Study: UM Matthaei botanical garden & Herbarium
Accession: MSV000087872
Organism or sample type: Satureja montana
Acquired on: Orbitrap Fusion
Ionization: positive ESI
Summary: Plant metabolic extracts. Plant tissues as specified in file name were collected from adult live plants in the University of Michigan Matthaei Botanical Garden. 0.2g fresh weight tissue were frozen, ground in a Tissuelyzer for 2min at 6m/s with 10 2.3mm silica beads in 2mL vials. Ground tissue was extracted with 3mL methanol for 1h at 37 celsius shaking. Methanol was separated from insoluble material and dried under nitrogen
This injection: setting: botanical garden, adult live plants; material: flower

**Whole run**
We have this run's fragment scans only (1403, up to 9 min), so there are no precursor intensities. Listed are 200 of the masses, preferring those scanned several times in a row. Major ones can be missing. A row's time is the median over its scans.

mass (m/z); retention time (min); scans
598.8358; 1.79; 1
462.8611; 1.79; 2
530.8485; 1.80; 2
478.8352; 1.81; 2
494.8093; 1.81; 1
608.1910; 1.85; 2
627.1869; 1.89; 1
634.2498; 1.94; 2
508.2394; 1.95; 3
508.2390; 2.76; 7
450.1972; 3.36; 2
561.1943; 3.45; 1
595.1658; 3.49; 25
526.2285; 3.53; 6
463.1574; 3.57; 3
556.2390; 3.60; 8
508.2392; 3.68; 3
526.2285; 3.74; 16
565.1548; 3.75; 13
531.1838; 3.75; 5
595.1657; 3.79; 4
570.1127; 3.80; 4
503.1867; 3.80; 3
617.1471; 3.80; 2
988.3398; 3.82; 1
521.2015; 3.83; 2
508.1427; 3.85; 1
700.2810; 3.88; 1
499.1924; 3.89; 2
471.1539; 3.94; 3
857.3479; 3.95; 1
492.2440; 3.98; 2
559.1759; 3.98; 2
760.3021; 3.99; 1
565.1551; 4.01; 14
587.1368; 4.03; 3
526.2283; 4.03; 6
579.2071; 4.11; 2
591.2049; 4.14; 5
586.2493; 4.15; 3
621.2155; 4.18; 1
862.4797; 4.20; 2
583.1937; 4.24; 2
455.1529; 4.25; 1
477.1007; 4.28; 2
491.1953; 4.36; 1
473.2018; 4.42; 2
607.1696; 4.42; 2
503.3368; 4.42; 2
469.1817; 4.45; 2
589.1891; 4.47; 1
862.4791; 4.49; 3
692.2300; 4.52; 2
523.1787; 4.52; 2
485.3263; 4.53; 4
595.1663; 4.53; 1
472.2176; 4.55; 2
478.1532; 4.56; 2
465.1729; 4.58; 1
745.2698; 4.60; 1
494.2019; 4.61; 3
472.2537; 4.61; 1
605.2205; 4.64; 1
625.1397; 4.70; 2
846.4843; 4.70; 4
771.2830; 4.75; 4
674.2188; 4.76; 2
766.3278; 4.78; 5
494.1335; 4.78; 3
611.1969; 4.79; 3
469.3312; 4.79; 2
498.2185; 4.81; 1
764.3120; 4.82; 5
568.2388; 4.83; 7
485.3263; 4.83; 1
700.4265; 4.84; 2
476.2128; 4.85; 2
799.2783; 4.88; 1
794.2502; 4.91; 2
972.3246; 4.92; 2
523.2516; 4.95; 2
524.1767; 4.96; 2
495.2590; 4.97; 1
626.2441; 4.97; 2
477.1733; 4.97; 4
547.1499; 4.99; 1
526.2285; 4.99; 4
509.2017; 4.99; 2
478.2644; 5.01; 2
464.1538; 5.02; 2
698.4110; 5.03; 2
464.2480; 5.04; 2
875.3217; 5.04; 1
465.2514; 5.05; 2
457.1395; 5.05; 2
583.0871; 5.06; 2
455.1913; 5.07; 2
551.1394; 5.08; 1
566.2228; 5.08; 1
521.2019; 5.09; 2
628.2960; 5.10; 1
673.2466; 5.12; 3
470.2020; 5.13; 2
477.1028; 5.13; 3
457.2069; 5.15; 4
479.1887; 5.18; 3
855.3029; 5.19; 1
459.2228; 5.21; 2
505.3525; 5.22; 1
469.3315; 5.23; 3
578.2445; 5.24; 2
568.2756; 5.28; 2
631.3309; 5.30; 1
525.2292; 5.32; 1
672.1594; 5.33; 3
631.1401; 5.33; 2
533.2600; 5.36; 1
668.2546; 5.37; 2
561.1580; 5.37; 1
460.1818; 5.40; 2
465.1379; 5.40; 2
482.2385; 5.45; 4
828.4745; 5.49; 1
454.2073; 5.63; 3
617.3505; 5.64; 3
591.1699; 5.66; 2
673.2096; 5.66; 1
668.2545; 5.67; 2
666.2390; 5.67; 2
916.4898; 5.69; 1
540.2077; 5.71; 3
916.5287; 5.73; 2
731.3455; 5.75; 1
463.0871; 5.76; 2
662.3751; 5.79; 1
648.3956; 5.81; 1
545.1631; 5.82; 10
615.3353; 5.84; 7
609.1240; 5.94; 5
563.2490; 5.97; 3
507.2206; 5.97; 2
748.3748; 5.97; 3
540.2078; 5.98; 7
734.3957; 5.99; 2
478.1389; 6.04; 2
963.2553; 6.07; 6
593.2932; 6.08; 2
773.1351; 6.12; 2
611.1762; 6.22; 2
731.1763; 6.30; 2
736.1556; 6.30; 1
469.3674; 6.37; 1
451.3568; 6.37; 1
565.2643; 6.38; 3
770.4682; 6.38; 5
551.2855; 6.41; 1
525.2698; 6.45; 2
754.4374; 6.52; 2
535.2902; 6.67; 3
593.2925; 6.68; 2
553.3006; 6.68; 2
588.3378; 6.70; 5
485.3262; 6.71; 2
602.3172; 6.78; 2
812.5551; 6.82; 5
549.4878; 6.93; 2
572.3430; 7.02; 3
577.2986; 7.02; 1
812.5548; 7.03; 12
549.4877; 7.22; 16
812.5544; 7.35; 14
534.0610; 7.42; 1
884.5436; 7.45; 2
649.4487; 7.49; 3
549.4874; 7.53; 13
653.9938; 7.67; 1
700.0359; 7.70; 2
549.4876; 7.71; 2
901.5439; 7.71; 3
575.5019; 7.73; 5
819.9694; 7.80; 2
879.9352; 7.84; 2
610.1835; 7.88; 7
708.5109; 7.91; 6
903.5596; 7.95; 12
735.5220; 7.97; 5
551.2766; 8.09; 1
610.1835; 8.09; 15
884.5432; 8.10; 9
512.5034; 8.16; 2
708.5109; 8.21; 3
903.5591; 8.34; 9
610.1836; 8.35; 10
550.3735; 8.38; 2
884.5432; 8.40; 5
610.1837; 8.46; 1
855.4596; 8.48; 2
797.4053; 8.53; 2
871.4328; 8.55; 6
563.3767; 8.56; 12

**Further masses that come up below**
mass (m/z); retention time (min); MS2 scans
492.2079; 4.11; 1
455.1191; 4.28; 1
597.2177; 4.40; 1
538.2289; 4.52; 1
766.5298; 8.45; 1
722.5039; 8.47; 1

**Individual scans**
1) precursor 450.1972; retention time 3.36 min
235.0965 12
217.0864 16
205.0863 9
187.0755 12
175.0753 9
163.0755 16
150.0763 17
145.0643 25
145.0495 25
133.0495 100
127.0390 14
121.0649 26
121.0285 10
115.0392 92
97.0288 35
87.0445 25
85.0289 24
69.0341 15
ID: osmanthuside H, OCC1(O)COC(OCC2OC(OCCc3ccc(O)cc3)C(O)C(O)C2O)C1O or a close isomer (C19H28O11, [M+NH4]+). Confidence 0.92. Likely class: Phenols.
Peak assignments:
235.0965 = C13H15O4+
217.0864 = C13H13O3+
205.0863 = C12H13O3+
187.0755 = C12H11O2+
175.0753 = C11H11O2+
163.0755 = C10H11O2+
150.0763 = C5H12NO4+
145.0643 = C10H9O+
145.0495 = C6H9O4+
133.0495 = C5H9O4+
127.0390 = C6H7O3+
121.0649 = C8H9O+
121.0285 = C7H5O2+
115.0392 = C5H7O3+
97.0288 = C5H5O2+
87.0445 = C4H7O2+
85.0289 = C4H5O2+
69.0341 = C4H5O+

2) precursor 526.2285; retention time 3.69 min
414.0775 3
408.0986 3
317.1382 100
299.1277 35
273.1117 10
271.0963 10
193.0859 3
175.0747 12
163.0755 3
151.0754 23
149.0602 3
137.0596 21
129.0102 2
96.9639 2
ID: Tentatively 4,7'-Epoxy-3'-methoxy-4',5,9,9'-lignanetetrol 9'-glucoside, COc1cc(C2Oc3c(O)cc(CCCO)cc3C2COC2OC(CO)C(O)C(O)C2O)ccc1O or a related isomer (C25H32O11, [M+NH4]+). Confidence 0.52. Likely class: 2-arylbenzofuran flavonoids.
Peak assignments:
317.1382 = C18H21O5+
299.1277 = C18H19O4+
273.1117 = C16H17O4+
271.0963 = C16H15O4+
175.0747 = C11H11O2+
151.0754 = C9H11O2+
137.0596 = C8H9O2+
Possible structures for C25H32O11 [M+NH4]+ (probability):
4,7'-Epoxy-3'-methoxy-4',5,9,9'-lignanetetrol 9'-glucoside, COc1cc(C2Oc3c(O)cc(CCCO)cc3C2COC2OC(CO)C(O)C(O)C2O)ccc1O, p=0.28
Massonianoside D, COc1cc(C2Oc3c(O)cc(CCCO)cc3C2CO)ccc1OC1OC(CO)C(O)C(O)C1O, p=0.04
none of these, p=0.68

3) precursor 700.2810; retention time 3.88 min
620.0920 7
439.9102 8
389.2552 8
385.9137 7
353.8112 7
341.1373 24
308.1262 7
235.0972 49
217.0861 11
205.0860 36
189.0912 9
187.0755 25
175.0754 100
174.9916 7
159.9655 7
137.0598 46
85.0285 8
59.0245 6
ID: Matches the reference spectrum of Pinoresinol diglucoside. Formula C32H42O16, ion [M+NH4]+, structure COc1cc(C2OCC3C(c4ccc(OC5OC(CO)C(O)C(O)C5O)c(OC)c4)OCC23)ccc1OC1OC(CO)C(O)C(O)C1O. A positional isomer or stereoisomer could give the same spectrum.
Peak assignments:
341.1373 = C20H21O5+
235.0972 = C13H15O4+
217.0861 = C13H13O3+
205.0860 = C12H13O3+
189.0912 = C12H13O2+
187.0755 = C12H11O2+
175.0754 = C11H11O2+
137.0598 = C8H9O2+
85.0285 = C4H5O2+

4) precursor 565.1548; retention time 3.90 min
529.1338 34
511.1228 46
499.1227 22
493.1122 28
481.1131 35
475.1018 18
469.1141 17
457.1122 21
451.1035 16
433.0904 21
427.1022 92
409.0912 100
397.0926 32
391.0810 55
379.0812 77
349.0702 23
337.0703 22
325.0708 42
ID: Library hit: Isoschaftoside; C26H28O14; [M+H]+; O=c1cc(-c2ccc(O)cc2)oc2c(C3OC(CO)C(O)C(O)C3O)c(O)c(C3OCC(O)C(O)C3O)c(O)c12. Ambiguous: Schaftoside (O=c1cc(-c2ccc(O)cc2)oc2c(C3OCC(O)C(O)C3O)c(O)c(C3OC(CO)C(O)C(O)C3O)c(O)c12) fits too. Compound class: Phenylpropanoids and polyketides > Flavonoids.
Peak assignments:
529.1338 = C26H25O12+
511.1228 = C26H23O11+
499.1227 = C25H23O11+
493.1122 = C26H21O10+
481.1131 = C25H21O10+
475.1018 = C26H19O9+
469.1141 = C24H21O10+
457.1122 = C23H21O10+
451.1035 = C24H19O9+
433.0904 = C24H17O8+
427.1022 = C22H19O9+
397.0926 = C21H17O8+
337.0703 = C19H13O6+
325.0708 = C18H13O6+

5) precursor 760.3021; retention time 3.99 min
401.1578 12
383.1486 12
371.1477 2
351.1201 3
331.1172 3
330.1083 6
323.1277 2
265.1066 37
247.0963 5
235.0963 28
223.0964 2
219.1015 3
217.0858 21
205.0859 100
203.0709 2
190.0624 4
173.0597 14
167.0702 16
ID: Neutral formula C34H46O18 ([M+NH4]+); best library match Eleutheroside E, SMILES c1c(C2OCC3C(c4cc(OC)c(OC5OC(CO)C(O)C(O)C5O)c(OC)c4)OCC23)cc(OC)c(OC2OC(CO)C(O)C(O)C2O)c1OC. No standard was run, so an isomer is possible.
Peak assignments:
401.1578 = C22H25O7+
383.1486 = C22H23O6+
371.1477 = C21H23O6+
331.1172 = C18H19O6+
323.1277 = C20H19O4+
265.1066 = C14H17O5+
247.0963 = C14H15O4+
235.0963 = C13H15O4+
219.1015 = C13H15O3+
217.0858 = C13H13O3+
205.0859 = C12H13O3+
203.0709 = C12H11O3+
173.0597 = C11H9O2+
167.0702 = C9H11O3+

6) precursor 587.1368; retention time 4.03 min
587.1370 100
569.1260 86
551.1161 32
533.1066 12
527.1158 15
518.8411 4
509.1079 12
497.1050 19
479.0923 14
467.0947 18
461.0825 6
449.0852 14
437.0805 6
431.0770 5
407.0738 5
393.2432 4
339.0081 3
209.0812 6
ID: Appears at about the same time as scan 4, and together they fit one molecule, C26H28O14, as [M+H]+ there and [M+Na]+ here. Without that clue: [M+Na]+ of C26H28O14. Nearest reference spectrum Schaftoside, O=c1cc(-c2ccc(O)cc2)oc2c(C3OCC(O)C(O)C3O)c(O)c(C3OC(CO)C(O)C(O)C3O)c(O)c12; the fit is partial, so an isomer is as likely. Could also be Isoschaftoside (O=c1cc(-c2ccc(O)cc2)oc2c(C3OC(CO)C(O)C(O)C3O)c(O)c(C3OCC(O)C(O)C3O)c(O)c12).
Peak assignments:
587.1370 = C26H28NaO14+ (precursor)
569.1260 = C26H26NaO13+
527.1158 = C24H24NaO12+
479.0923 = C23H20NaO10+
431.0770 = C24H15O8+
407.0738 = C20H16NaO8+

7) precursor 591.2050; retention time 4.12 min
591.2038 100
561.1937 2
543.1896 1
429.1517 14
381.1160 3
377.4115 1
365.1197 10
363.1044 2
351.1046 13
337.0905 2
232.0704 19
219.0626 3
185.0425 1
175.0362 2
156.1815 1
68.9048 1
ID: Tentatively Citrusin B, COc1cc(C(O)C(CO)Oc2c(OC)cc(C=CCO)cc2OC)ccc1OC1OC(CO)C(O)C(O)C1O or a related isomer (C27H36O13, [M+Na]+). Confidence 0.61. Likely class: Lignan glycosides.
Peak assignments:
591.2038 = C27H36NaO13+ (precursor)
561.1937 = C26H34NaO12+
429.1517 = C21H26NaO8+
365.1197 = C16H22NaO8+
363.1044 = C16H20NaO8+
351.1046 = C15H20NaO8+
232.0704 = C11H13NaO4+•
219.0626 = C10H12NaO4+
185.0425 = C6H10NaO5+
175.0362 = C8H8NaO3+

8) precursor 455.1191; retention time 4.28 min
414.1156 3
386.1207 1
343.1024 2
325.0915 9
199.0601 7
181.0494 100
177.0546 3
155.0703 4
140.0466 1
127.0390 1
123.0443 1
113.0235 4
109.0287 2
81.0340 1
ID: Tentatively COc1cc(C(=O)OCC2OC(Oc3coccc3=O)C(O)C(O)C2O)cc(OC)c1O or a related isomer (C20H22O12, [M+H]+). Confidence 0.50. Likely class: Tannins.
Peak assignments:
325.0915 = C15H17O8+
199.0601 = C9H11O5+
181.0494 = C9H9O4+
113.0235 = C5H5O3+
Possible structures for C20H22O12 [M+H]+ (probability):
COc1cc(C(=O)OCC2OC(Oc3coccc3=O)C(O)C(O)C2O)cc(OC)c1O, p=0.41
none of these, p=0.59

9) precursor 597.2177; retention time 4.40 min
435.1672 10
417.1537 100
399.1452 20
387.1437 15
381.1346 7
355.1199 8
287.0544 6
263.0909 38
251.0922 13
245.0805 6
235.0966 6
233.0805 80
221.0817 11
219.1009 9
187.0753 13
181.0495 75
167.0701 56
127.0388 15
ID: Tentatively COc1cc(C(=O)C2COC(c3cc(OC)c(OC4OC(CO)C(O)C(O)C4O)c(OC)c3)C2CO)cc(OC)c1O or a related isomer (C28H36O14, [M+H]+). Confidence 0.52. Likely class: Lignan glycosides.
Peak assignments:
417.1537 = C22H25O8+
399.1452 = C22H23O7+
387.1437 = C21H23O7+
287.0544 = C15H11O6+
263.0909 = C14H15O5+
251.0922 = C13H15O5+
245.0805 = C14H13O4+
235.0966 = C13H15O4+
233.0805 = C13H13O4+
221.0817 = C12H13O4+
219.1009 = C13H15O3+
187.0753 = C12H11O2+
181.0495 = C9H9O4+
167.0701 = C9H11O3+
127.0388 = C6H7O3+

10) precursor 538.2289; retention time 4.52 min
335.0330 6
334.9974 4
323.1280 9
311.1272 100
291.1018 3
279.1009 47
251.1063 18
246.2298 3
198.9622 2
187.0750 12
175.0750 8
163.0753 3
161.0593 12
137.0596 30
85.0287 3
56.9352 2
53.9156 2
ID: Tentatively Dehydrodiconiferyl alcohol 4-O-beta-D-glucopyranoside, COc1cc(C2Oc3c(OC)cc(C=CCO)cc3C2CO)ccc1OC1OC(CO)C(O)C(O)C1O or a related isomer (C26H32O11, [M+NH4]+). Confidence 0.63. Likely class: 2-arylbenzofuran flavonoids.
Peak assignments:
311.1272 = C19H19O4+
279.1009 = C18H15O3+
251.1063 = C17H15O2+
187.0750 = C12H11O2+
175.0750 = C11H11O2+
161.0593 = C10H9O2+
137.0596 = C8H9O2+

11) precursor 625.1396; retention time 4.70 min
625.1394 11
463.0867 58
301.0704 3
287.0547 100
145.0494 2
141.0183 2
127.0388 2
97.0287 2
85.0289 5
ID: Tentatively Luteolin 7-glucuronide-3'-glucoside, O=C(O)C1OC(Oc2cc(O)c3c(=O)cc(-c4ccc(O)c(OC5OC(CO)C(O)C(O)C5O)c4)oc3c2)C(O)C(O)C1O or a related isomer (C27H28O17, [M+H]+). Confidence 0.53. Likely class: Flavonoids.
Peak assignments:
625.1394 = C27H29O17+ (precursor)
463.0867 = C21H19O12+
287.0547 = C15H11O6+
85.0289 = C4H5O2+
Possible structures for C27H28O17 [M+H]+ (probability):
Luteolin 7-glucuronide-3'-glucoside, O=C(O)C1OC(Oc2cc(O)c3c(=O)cc(-c4ccc(O)c(OC5OC(CO)C(O)C(O)C5O)c4)oc3c2)C(O)C(O)C1O, p=0.08
Luteolin 4'-glucoside 7-galacturonide, O=C(O)C1OC(Oc2cc(O)c3c(=O)cc(-c4ccc(OC5OC(CO)C(O)C(O)C5O)c(O)c4)oc3c2)C(O)C(O)C1O, p=0.07
none of these, p=0.85

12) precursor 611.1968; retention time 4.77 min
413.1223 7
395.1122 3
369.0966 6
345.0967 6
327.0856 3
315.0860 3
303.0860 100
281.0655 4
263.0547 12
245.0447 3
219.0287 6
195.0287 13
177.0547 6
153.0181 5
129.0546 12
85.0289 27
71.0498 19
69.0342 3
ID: Neohesperidin, COc1ccc(C2CC(=O)c3c(O)cc(OC4OC(CO)C(O)C(O)C4OC4OC(C)C(O)C(O)C4O)cc3O2)cc1O or a close isomer (C28H34O15, [M+H]+). Confidence 1.00. Likely class: Flavonoids.
Peak assignments:
413.1223 = C22H21O8+
369.0966 = C20H17O7+
345.0967 = C18H17O7+
303.0860 = C16H15O6+
281.0655 = C13H13O7+
263.0547 = C13H11O6+
219.0287 = C11H7O5+
195.0287 = C9H7O5+
177.0547 = C10H9O3+
153.0181 = C7H5O4+
129.0546 = C6H9O3+
85.0289 = C4H5O2+
71.0498 = C4H7O+

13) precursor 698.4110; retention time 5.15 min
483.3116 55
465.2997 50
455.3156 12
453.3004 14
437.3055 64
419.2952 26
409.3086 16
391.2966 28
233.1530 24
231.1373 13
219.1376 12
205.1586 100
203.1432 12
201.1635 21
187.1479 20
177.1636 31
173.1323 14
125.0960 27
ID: Tentatively CC1(C)CCC2(C(=O)OC3OC(CO)C(O)C(O)C3O)CCC3(C)C(=CCC4C5(C)CC(O)C(O)C(C)(OC=O)C5CCC43C)C2C1O or a related isomer (C36H56O12, [M+NH4]+). Confidence 0.51. Likely class: Prenol lipids.
Peak assignments:
455.3156 = C29H43O4+
409.3086 = C28H41O2+
233.1530 = C15H21O2+
231.1373 = C15H19O2+
219.1376 = C14H19O2+
205.1586 = C14H21O+
203.1432 = C14H19O+
201.1635 = C15H21+
187.1479 = C14H19+
177.1636 = C13H21+
173.1323 = C13H17+
125.0960 = C8H13O+

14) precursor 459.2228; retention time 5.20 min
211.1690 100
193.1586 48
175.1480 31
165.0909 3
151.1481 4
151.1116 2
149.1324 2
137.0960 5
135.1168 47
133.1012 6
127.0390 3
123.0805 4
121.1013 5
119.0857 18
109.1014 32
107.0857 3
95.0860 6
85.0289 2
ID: Tentatively CC1=CC(=O)CC(C)(C)C1CCC(C)OC1OC(COC(=O)CC(=O)O)C(O)C(O)C1O or a related isomer (C22H34O10, [M+H]+). Confidence 0.70. Likely class: Fatty Acyls.
Peak assignments:
211.1690 = C13H23O2+
193.1586 = C13H21O+
175.1480 = C13H19+
151.1481 = C11H19+
137.0960 = C9H13O+
135.1168 = C10H15+
133.1012 = C10H13+
121.1013 = C9H13+
119.0857 = C9H11+
109.1014 = C8H13+
95.0860 = C7H11+

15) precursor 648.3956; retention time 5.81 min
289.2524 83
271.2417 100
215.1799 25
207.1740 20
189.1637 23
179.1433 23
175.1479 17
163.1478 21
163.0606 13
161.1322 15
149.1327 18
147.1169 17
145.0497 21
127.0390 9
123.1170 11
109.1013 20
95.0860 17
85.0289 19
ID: Level 3: C32H54O12 | [M+NH4]+ | Lyciumoside I or isomer | C=CC(C)(CCC=C(C)CCC=C(C)CCC=C(C)COC1OC(CO)C(O)C(O)C1O)OC1OC(CO)C(O)C(O)C1O.
Peak assignments:
289.2524 = C20H33O+
271.2417 = C20H31+
215.1799 = C16H23+
189.1637 = C14H21+
175.1479 = C13H19+
163.1478 = C12H19+
163.0606 = C6H11O5+
161.1322 = C12H17+
149.1327 = C11H17+
147.1169 = C11H15+
145.0497 = C6H9O4+
123.1170 = C9H15+
109.1013 = C8H13+

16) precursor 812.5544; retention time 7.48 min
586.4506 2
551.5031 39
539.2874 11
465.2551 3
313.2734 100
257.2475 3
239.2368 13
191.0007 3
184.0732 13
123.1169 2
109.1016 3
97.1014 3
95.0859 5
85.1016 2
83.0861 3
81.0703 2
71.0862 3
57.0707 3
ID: sulfoquinovosyldiacylglycerol; SQDG 16:0_16:0; C41H78O12S; [M+NH4]+.
Peak assignments:
551.5031 = C35H67O4+
539.2874 = C25H47O10S+
313.2734 = C19H37O3+
239.2368 = C16H31O+
95.0859 = C7H11+

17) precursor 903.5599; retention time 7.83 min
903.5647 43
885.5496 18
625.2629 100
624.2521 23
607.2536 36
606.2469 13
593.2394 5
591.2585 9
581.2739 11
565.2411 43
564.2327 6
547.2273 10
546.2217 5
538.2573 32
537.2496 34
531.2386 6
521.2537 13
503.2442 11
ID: Tentatively C=Cc1c(C)c2cc3nc(c4c5nc(cc6[nH]c(cc1[nH]2)c(C)c6CC)C(C)=C5C(=O)OC4(O)C(=O)OC)C(CCC(=O)OCC=C(C)CCCC(C)CCCC(C)CCCC(C)C)C3C or a related isomer (C55H74N4O7, [M+H]+). Confidence 0.62. Likely class: Tetrapyrroles and derivatives.
Peak assignments:
903.5647 = C55H75N4O7+ (precursor)
885.5496 = C55H73N4O6+
625.2629 = C35H37N4O7+
607.2536 = C35H35N4O6+
606.2469 = C37H36NO7+
593.2394 = C34H33N4O6+
591.2585 = C35H35N4O5+
581.2739 = C34H37N4O5+
546.2217 = C30H32N3O7+
537.2496 = C32H33N4O4+

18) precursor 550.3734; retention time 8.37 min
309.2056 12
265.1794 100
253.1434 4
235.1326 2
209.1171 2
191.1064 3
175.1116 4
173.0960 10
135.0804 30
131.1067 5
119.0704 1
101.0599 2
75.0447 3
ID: [M+NH4]+ of C31H48O7; best candidate, uncertain: CCCCOCCOCC(O)COc1ccc(C(C)(C)c2ccc(OCC(O)COCCCC)cc2)cc1. Confidence 0.65. Likely class: Benzene and substituted derivatives.
Peak assignments:
309.2056 = C18H29O4+
265.1794 = C16H25O3+
173.0960 = C12H13O+
135.0804 = C9H11O+
131.1067 = C7H15O2+
Possible structures for C31H48O7 [M+NH4]+ (probability):
CCCCOCCOCC(O)COc1ccc(C(C)(C)c2ccc(OCC(O)COCCCC)cc2)cc1, p=0.65
CC(C)COCCOCC(O)COc1ccc(C(C)(C)c2ccc(OCC(O)COCC(C)C)cc2)cc1 (in silico), p=0.03
none of these, p=0.32

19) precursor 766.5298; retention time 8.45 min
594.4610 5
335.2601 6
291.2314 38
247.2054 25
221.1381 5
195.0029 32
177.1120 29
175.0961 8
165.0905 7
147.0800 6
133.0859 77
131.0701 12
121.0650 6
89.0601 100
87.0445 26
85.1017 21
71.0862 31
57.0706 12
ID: Tentatively CCCCCCCCCc1ccc(OCCOCCOCCOCCOCCOCCOCCOCCOCCOCCOCCOCCO)cc1 or a related isomer (C39H72O13, [M+NH4]+). Confidence 0.52.
Peak assignments:
291.2314 = C19H31O2+
247.2054 = C17H27O+
221.1381 = C10H21O5+
177.1120 = C8H17O4+
175.0961 = C8H15O4+
165.0905 = C10H13O2+
147.0800 = C10H11O+
133.0859 = C6H13O3+
131.0701 = C6H11O3+
121.0650 = C8H9O+
89.0601 = C4H9O2+
87.0445 = C4H7O2+
85.1017 = C6H13+
71.0862 = C5H11+
57.0706 = C4H9+
Possible structures for C39H72O13 [M+NH4]+ (probability):
CCCCCCCCCc1ccc(OCCOCCOCCOCCOCCOCCOCCOCCOCCOCCOCCOCCO)cc1, p=0.33
CCCCCCC(C)(C)c1ccc(OCCOCCOCCOCCOCCOCCOCCOCCOCCOCCOCCOCCO)cc1, p=0.04
none of these, p=0.63

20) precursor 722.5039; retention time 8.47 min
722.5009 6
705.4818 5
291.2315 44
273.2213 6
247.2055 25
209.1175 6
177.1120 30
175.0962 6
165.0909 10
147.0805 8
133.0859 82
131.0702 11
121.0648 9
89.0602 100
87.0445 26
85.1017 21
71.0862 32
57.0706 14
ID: Tentatively CCCCCCCCCc1ccc(OCCOCCOCCOCCOCCOCCOCCOCCOCCOCCOCCO)cc1 or a related isomer (C37H68O12, [M+NH4]+). Confidence 0.53. Likely class: Phenol ethers.
Peak assignments:
722.5009 = C37H72NO12+ (precursor)
705.4818 = C37H69O12+
291.2315 = C19H31O2+
273.2213 = C19H29O+
247.2055 = C17H27O+
209.1175 = C12H17O3+
177.1120 = C8H17O4+
175.0962 = C8H15O4+
165.0909 = C10H13O2+
147.0805 = C10H11O+
133.0859 = C6H13O3+
131.0702 = C6H11O3+
121.0648 = C8H9O+
89.0602 = C4H9O2+
87.0445 = C4H7O2+
85.1017 = C6H13+
71.0862 = C5H11+
57.0706 = C4H9+
Possible structures for C37H68O12 [M+NH4]+ (probability):
CCCCCCCCCc1ccc(OCCOCCOCCOCCOCCOCCOCCOCCOCCOCCOCCO)cc1, p=0.37
CCCCCCC(C)(C)c1ccc(OCCOCCOCCOCCOCCOCCOCCOCCOCCOCCOCCO)cc1, p=0.11
CCC(C)CCC(CC)c1ccc(OCCOCCOCCOCCOCCOCCOCCOCCOCCOCCOCCO)cc1, p=0.06
none of these, p=0.46

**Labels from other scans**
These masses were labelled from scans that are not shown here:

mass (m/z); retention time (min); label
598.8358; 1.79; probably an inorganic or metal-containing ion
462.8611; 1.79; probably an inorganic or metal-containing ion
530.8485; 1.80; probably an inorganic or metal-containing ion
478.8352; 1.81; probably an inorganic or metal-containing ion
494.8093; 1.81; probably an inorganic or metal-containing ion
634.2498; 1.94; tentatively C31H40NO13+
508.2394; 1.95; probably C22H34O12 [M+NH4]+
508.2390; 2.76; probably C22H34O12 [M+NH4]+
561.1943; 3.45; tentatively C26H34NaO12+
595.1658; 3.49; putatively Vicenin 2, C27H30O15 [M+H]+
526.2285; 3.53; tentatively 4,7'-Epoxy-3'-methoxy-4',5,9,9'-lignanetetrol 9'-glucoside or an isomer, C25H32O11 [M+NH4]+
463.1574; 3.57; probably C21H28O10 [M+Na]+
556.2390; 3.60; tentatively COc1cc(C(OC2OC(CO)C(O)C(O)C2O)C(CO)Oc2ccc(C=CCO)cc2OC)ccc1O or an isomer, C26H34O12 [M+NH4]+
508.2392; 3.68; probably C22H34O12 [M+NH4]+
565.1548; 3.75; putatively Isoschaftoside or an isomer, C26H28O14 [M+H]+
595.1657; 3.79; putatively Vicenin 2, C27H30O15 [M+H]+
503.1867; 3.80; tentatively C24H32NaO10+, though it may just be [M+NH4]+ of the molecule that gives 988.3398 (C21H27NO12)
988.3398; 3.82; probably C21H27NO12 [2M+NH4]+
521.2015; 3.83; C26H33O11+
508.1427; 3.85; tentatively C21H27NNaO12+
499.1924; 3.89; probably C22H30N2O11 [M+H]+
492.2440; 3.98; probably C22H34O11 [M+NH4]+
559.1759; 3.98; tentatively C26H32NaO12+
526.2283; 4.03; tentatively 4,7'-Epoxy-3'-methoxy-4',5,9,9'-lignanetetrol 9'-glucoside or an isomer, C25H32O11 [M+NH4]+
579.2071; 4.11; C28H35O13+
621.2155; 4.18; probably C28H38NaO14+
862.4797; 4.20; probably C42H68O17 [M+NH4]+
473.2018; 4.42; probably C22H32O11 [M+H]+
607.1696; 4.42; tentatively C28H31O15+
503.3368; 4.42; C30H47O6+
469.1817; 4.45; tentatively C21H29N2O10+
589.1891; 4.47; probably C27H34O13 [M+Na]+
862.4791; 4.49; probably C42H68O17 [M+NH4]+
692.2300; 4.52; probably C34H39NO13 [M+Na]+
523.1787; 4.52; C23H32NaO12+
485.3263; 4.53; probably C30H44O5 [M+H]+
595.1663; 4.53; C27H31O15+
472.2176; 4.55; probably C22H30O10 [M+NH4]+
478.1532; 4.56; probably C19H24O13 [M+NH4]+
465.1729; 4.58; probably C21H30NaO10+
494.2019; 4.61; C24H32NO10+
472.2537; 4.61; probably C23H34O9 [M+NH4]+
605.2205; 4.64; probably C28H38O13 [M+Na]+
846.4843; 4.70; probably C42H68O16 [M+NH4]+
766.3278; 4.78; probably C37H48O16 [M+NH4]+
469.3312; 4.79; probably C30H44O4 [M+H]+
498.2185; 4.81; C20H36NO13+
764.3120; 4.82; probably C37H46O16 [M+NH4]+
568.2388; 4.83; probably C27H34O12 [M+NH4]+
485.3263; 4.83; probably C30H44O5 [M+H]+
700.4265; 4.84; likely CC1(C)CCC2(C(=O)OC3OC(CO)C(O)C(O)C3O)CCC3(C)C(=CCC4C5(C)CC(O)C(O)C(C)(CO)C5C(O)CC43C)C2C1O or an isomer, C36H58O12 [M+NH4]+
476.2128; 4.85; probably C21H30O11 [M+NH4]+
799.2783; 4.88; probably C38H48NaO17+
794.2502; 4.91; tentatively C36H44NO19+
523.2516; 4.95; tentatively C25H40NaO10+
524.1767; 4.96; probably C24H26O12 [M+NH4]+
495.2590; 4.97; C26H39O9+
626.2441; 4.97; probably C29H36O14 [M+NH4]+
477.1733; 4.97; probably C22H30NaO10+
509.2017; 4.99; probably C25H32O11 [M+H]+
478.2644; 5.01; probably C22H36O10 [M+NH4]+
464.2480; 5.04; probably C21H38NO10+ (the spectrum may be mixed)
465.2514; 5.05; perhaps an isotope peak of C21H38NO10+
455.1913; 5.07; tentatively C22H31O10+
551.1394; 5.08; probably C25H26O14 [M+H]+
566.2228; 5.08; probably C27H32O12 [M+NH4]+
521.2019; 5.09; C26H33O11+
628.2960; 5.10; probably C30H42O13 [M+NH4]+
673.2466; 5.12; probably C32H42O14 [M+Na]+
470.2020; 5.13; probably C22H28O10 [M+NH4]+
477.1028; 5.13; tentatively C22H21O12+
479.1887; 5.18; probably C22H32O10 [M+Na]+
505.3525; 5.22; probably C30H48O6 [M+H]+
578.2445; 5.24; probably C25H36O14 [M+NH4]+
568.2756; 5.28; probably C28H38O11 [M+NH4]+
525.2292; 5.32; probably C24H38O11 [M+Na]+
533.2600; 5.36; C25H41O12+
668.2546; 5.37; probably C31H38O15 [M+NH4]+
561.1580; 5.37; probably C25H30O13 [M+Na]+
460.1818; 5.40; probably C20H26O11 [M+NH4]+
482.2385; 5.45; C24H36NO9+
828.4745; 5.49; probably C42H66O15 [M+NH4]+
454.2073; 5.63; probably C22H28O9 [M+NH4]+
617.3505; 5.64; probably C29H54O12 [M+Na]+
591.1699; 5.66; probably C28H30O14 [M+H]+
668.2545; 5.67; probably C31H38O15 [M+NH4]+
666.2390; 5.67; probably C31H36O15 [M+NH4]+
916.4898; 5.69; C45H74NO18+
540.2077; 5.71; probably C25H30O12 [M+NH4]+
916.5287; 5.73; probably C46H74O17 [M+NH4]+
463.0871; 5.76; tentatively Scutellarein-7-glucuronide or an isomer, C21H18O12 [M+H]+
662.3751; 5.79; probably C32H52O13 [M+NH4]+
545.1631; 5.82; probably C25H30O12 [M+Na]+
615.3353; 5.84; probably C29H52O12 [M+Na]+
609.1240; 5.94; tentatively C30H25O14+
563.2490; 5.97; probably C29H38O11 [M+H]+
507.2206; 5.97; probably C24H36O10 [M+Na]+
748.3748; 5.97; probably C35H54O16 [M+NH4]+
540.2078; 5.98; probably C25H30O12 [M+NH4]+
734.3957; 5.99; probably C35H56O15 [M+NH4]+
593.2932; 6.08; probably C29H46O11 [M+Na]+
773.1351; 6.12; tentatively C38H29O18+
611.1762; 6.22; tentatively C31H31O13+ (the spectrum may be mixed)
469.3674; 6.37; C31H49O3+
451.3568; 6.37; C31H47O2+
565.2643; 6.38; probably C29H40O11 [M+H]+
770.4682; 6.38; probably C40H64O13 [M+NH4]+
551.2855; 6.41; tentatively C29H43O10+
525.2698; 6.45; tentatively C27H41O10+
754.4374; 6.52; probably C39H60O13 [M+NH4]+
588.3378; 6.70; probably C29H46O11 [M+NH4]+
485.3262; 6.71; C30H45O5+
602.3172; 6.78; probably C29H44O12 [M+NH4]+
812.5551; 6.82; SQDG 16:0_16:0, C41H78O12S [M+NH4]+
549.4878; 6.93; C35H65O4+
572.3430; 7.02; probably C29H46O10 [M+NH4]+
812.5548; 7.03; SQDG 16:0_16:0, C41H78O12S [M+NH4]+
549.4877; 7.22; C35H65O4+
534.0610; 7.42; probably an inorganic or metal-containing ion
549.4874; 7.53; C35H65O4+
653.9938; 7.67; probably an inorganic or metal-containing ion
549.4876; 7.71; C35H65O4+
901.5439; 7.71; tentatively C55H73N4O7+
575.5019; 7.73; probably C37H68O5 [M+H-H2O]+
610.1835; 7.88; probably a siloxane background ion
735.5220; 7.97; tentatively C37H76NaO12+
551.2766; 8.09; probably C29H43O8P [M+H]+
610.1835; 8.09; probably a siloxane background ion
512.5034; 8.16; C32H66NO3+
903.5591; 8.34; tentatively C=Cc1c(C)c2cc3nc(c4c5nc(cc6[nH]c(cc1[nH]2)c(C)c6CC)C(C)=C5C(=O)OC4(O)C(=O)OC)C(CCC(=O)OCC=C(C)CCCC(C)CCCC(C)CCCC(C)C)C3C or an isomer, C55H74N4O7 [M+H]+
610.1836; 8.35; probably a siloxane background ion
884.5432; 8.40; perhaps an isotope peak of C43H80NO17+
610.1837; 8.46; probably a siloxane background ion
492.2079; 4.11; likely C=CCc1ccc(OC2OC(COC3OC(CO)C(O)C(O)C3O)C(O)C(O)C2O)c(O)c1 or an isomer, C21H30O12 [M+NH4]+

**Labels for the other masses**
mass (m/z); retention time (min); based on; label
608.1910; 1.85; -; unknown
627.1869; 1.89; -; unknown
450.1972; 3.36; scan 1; osmanthuside H or an isomer, C19H28O11 [M+NH4]+
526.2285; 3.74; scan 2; tentatively 4,7'-Epoxy-3'-methoxy-4',5,9,9'-lignanetetrol 9'-glucoside or an isomer, C25H32O11 [M+NH4]+
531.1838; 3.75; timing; probably [M+Na]+ of the molecule that gives 526.2285 (C25H32O11)
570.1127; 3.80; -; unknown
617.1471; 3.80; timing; probably [M+Na]+ of the molecule that gives 595.1657 (putatively Vicenin 2)
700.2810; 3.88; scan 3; putatively Pinoresinol diglucoside or an isomer, C32H42O16 [M+NH4]+
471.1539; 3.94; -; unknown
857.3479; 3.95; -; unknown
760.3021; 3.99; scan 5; putatively Eleutheroside E or an isomer, C34H46O18 [M+NH4]+
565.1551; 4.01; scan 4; putatively Isoschaftoside or an isomer, C26H28O14 [M+H]+
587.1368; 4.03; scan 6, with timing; tentatively Schaftoside or an isomer, C26H28O14 [M+Na]+, though it may just be [M+Na]+ of the molecule that gives 565.1551 (putatively Isoschaftoside or an isomer)
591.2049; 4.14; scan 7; tentatively Citrusin B or an isomer, C27H36O13 [M+Na]+
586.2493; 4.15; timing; probably [M+NH4]+ of the molecule that gives 591.2049 (tentatively Citrusin B or an isomer)
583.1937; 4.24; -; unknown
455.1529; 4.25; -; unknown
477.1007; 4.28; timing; probably [M+Na]+ of the molecule that gives 455.1191 (C20H22O12)
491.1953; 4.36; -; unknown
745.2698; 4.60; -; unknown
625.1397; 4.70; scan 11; tentatively Luteolin 7-glucuronide-3'-glucoside or an isomer, C27H28O17 [M+H]+
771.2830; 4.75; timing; probably [M+Na]+ of the molecule that gives 766.3278 (C37H48O16)
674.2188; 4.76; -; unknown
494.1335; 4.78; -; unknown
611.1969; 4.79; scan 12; Neohesperidin or an isomer, C28H34O15 [M+H]+
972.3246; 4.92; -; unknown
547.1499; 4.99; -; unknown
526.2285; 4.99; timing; probably [M+NH4]+ of the molecule that gives 509.2017 (C25H32O11)
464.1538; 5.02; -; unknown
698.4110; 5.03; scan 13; tentatively CC1(C)CCC2(C(=O)OC3OC(CO)C(O)C(O)C3O)CCC3(C)C(=CCC4C5(C)CC(O)C(O)C(C)(OC=O)C5CCC43C)C2C1O or an isomer, C36H56O12 [M+NH4]+
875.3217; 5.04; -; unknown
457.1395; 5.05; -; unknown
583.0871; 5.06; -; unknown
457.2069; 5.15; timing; probably [M+H]+ of the molecule that gives 479.1887 (C22H32O10)
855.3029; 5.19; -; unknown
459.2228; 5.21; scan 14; tentatively CC1=CC(=O)CC(C)(C)C1CCC(C)OC1OC(COC(=O)CC(=O)O)C(O)C(O)C1O or an isomer, C22H34O10 [M+H]+
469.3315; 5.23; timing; probably [M+H-2H2O]+ of the molecule that gives 505.3525 (C30H48O6)
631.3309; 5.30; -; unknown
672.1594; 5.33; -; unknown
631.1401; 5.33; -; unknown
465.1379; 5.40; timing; probably [M+Na]+ of the molecule that gives 460.1818 (C20H26O11)
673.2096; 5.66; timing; probably [M+Na]+ of the molecule that gives 668.2545 (C31H38O15)
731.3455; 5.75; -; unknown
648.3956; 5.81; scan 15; tentatively Lyciumoside I or an isomer, C32H54O12 [M+NH4]+
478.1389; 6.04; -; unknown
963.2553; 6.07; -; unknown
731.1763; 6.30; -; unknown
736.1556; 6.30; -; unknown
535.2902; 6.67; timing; probably [M+H-2H2O]+ of the molecule that gives 588.3378 (C29H46O11)
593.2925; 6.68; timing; probably [M+Na]+ of the molecule that gives 588.3378 (C29H46O11)
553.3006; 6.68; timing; probably [M+H-H2O]+ of the molecule that gives 588.3378 (C29H46O11)
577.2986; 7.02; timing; probably [M+Na]+ of the molecule that gives 572.3430 (C29H46O10)
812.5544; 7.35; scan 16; SQDG 16:0_16:0, C41H78O12S [M+NH4]+
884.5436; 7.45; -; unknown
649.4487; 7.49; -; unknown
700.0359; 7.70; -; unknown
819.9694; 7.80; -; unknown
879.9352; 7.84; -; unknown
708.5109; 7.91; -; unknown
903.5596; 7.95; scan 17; tentatively C=Cc1c(C)c2cc3nc(c4c5nc(cc6[nH]c(cc1[nH]2)c(C)c6CC)C(C)=C5C(=O)OC4(O)C(=O)OC)C(CCC(=O)OCC=C(C)CCCC(C)CCCC(C)CCCC(C)C)C3C or an isomer, C55H74N4O7 [M+H]+
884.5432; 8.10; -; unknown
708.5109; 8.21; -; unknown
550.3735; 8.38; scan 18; tentatively CCCCOCCOCC(O)COc1ccc(C(C)(C)c2ccc(OCC(O)COCCCC)cc2)cc1, C31H48O7 [M+NH4]+, usually a lab contaminant
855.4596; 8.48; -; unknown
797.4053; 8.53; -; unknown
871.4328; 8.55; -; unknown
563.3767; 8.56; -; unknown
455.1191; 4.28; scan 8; tentatively COc1cc(C(=O)OCC2OC(Oc3coccc3=O)C(O)C(O)C2O)cc(OC)c1O or an isomer, C20H22O12 [M+H]+
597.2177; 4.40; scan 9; tentatively COc1cc(C(=O)C2COC(c3cc(OC)c(OC4OC(CO)C(O)C(O)C4O)c(OC)c3)C2CO)cc(OC)c1O or an isomer, C28H36O14 [M+H]+
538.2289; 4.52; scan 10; tentatively Dehydrodiconiferyl alcohol 4-O-beta-D-glucopyranoside or an isomer, C26H32O11 [M+NH4]+
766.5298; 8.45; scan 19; tentatively CCCCCCCCCc1ccc(OCCOCCOCCOCCOCCOCCOCCOCCOCCOCCOCCOCCO)cc1 or an isomer, C39H72O13 [M+NH4]+, usually a lab contaminant
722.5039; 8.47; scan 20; tentatively CCCCCCCCCc1ccc(OCCOCCOCCOCCOCCOCCOCCOCCOCCOCCOCCO)cc1 or an isomer, C37H68O12 [M+NH4]+, usually a lab contaminant

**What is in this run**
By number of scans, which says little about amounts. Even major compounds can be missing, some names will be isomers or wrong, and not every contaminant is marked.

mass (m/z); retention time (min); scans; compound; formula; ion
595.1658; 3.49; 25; putatively Vicenin 2; C27H30O15; [M+H]+
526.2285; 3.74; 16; tentatively 4,7'-Epoxy-3'-methoxy-4',5,9,9'-lignanetetrol 9'-glucoside or an isomer; C25H32O11; [M+NH4]+
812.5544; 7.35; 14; SQDG 16:0_16:0; C41H78O12S; [M+NH4]+
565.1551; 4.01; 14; putatively Isoschaftoside or an isomer; C26H28O14; [M+H]+
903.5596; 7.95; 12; tentatively C=Cc1c(C)c2cc3nc(c4c5nc(cc6[nH]c(cc1[nH]2)c(C)c6CC)C(C)=C5C(=O)OC4(O)C(=O)OC)C(CCC(=O)OCC=C(C)CCCC(C)CCCC(C)CCCC(C)C)C3C or an isomer; C55H74N4O7; [M+H]+
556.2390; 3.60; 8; tentatively COc1cc(C(OC2OC(CO)C(O)C(O)C2O)C(CO)Oc2ccc(C=CCO)cc2OC)ccc1O or an isomer; C26H34O12; [M+NH4]+
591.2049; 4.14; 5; tentatively Citrusin B or an isomer; C27H36O13; [M+Na]+
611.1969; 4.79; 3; Neohesperidin or an isomer; C28H34O15; [M+H]+
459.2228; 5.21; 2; tentatively CC1=CC(=O)CC(C)(C)C1CCC(C)OC1OC(COC(=O)CC(=O)O)C(O)C(O)C1O or an isomer; C22H34O10; [M+H]+
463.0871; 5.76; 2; tentatively Scutellarein-7-glucuronide or an isomer; C21H18O12; [M+H]+
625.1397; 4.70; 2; tentatively Luteolin 7-glucuronide-3'-glucoside or an isomer; C27H28O17; [M+H]+
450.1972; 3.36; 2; osmanthuside H or an isomer; C19H28O11; [M+NH4]+
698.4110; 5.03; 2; tentatively CC1(C)CCC2(C(=O)OC3OC(CO)C(O)C(O)C3O)CCC3(C)C(=CCC4C5(C)CC(O)C(O)C(C)(OC=O)C5CCC43C)C2C1O or an isomer; C36H56O12; [M+NH4]+
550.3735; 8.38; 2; tentatively CCCCOCCOCC(O)COc1ccc(C(C)(C)c2ccc(OCC(O)COCCCC)cc2)cc1, usually a lab contaminant; C31H48O7; [M+NH4]+
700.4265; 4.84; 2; likely CC1(C)CCC2(C(=O)OC3OC(CO)C(O)C(O)C3O)CCC3(C)C(=CCC4C5(C)CC(O)C(O)C(C)(CO)C5C(O)CC43C)C2C1O or an isomer; C36H58O12; [M+NH4]+
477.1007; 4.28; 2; tentatively COc1cc(C(=O)OCC2OC(Oc3coccc3=O)C(O)C(O)C2O)cc(OC)c1O or an isomer; C20H22O12; probably [M+Na]+
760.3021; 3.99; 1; putatively Eleutheroside E or an isomer; C34H46O18; [M+NH4]+
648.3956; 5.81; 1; tentatively Lyciumoside I or an isomer; C32H54O12; [M+NH4]+
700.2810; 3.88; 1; putatively Pinoresinol diglucoside or an isomer; C32H42O16; [M+NH4]+
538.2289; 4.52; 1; tentatively Dehydrodiconiferyl alcohol 4-O-beta-D-glucopyranoside or an isomer; C26H32O11; [M+NH4]+
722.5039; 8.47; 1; tentatively CCCCCCCCCc1ccc(OCCOCCOCCOCCOCCOCCOCCOCCOCCOCCOCCO)cc1 or an isomer, usually a lab contaminant; C37H68O12; [M+NH4]+
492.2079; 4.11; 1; likely C=CCc1ccc(OC2OC(COC3OC(CO)C(O)C(O)C3O)C(O)C(O)C2O)c(O)c1 or an isomer; C21H30O12; [M+NH4]+
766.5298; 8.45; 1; tentatively CCCCCCCCCc1ccc(OCCOCCOCCOCCOCCOCCOCCOCCOCCOCCOCCOCCO)cc1 or an isomer, usually a lab contaminant; C39H72O13; [M+NH4]+
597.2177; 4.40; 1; tentatively COc1cc(C(=O)C2COC(c3cc(OC)c(OC4OC(CO)C(O)C(O)C4O)c(OC)c3)C2CO)cc(OC)c1O or an isomer; C28H36O14; [M+H]+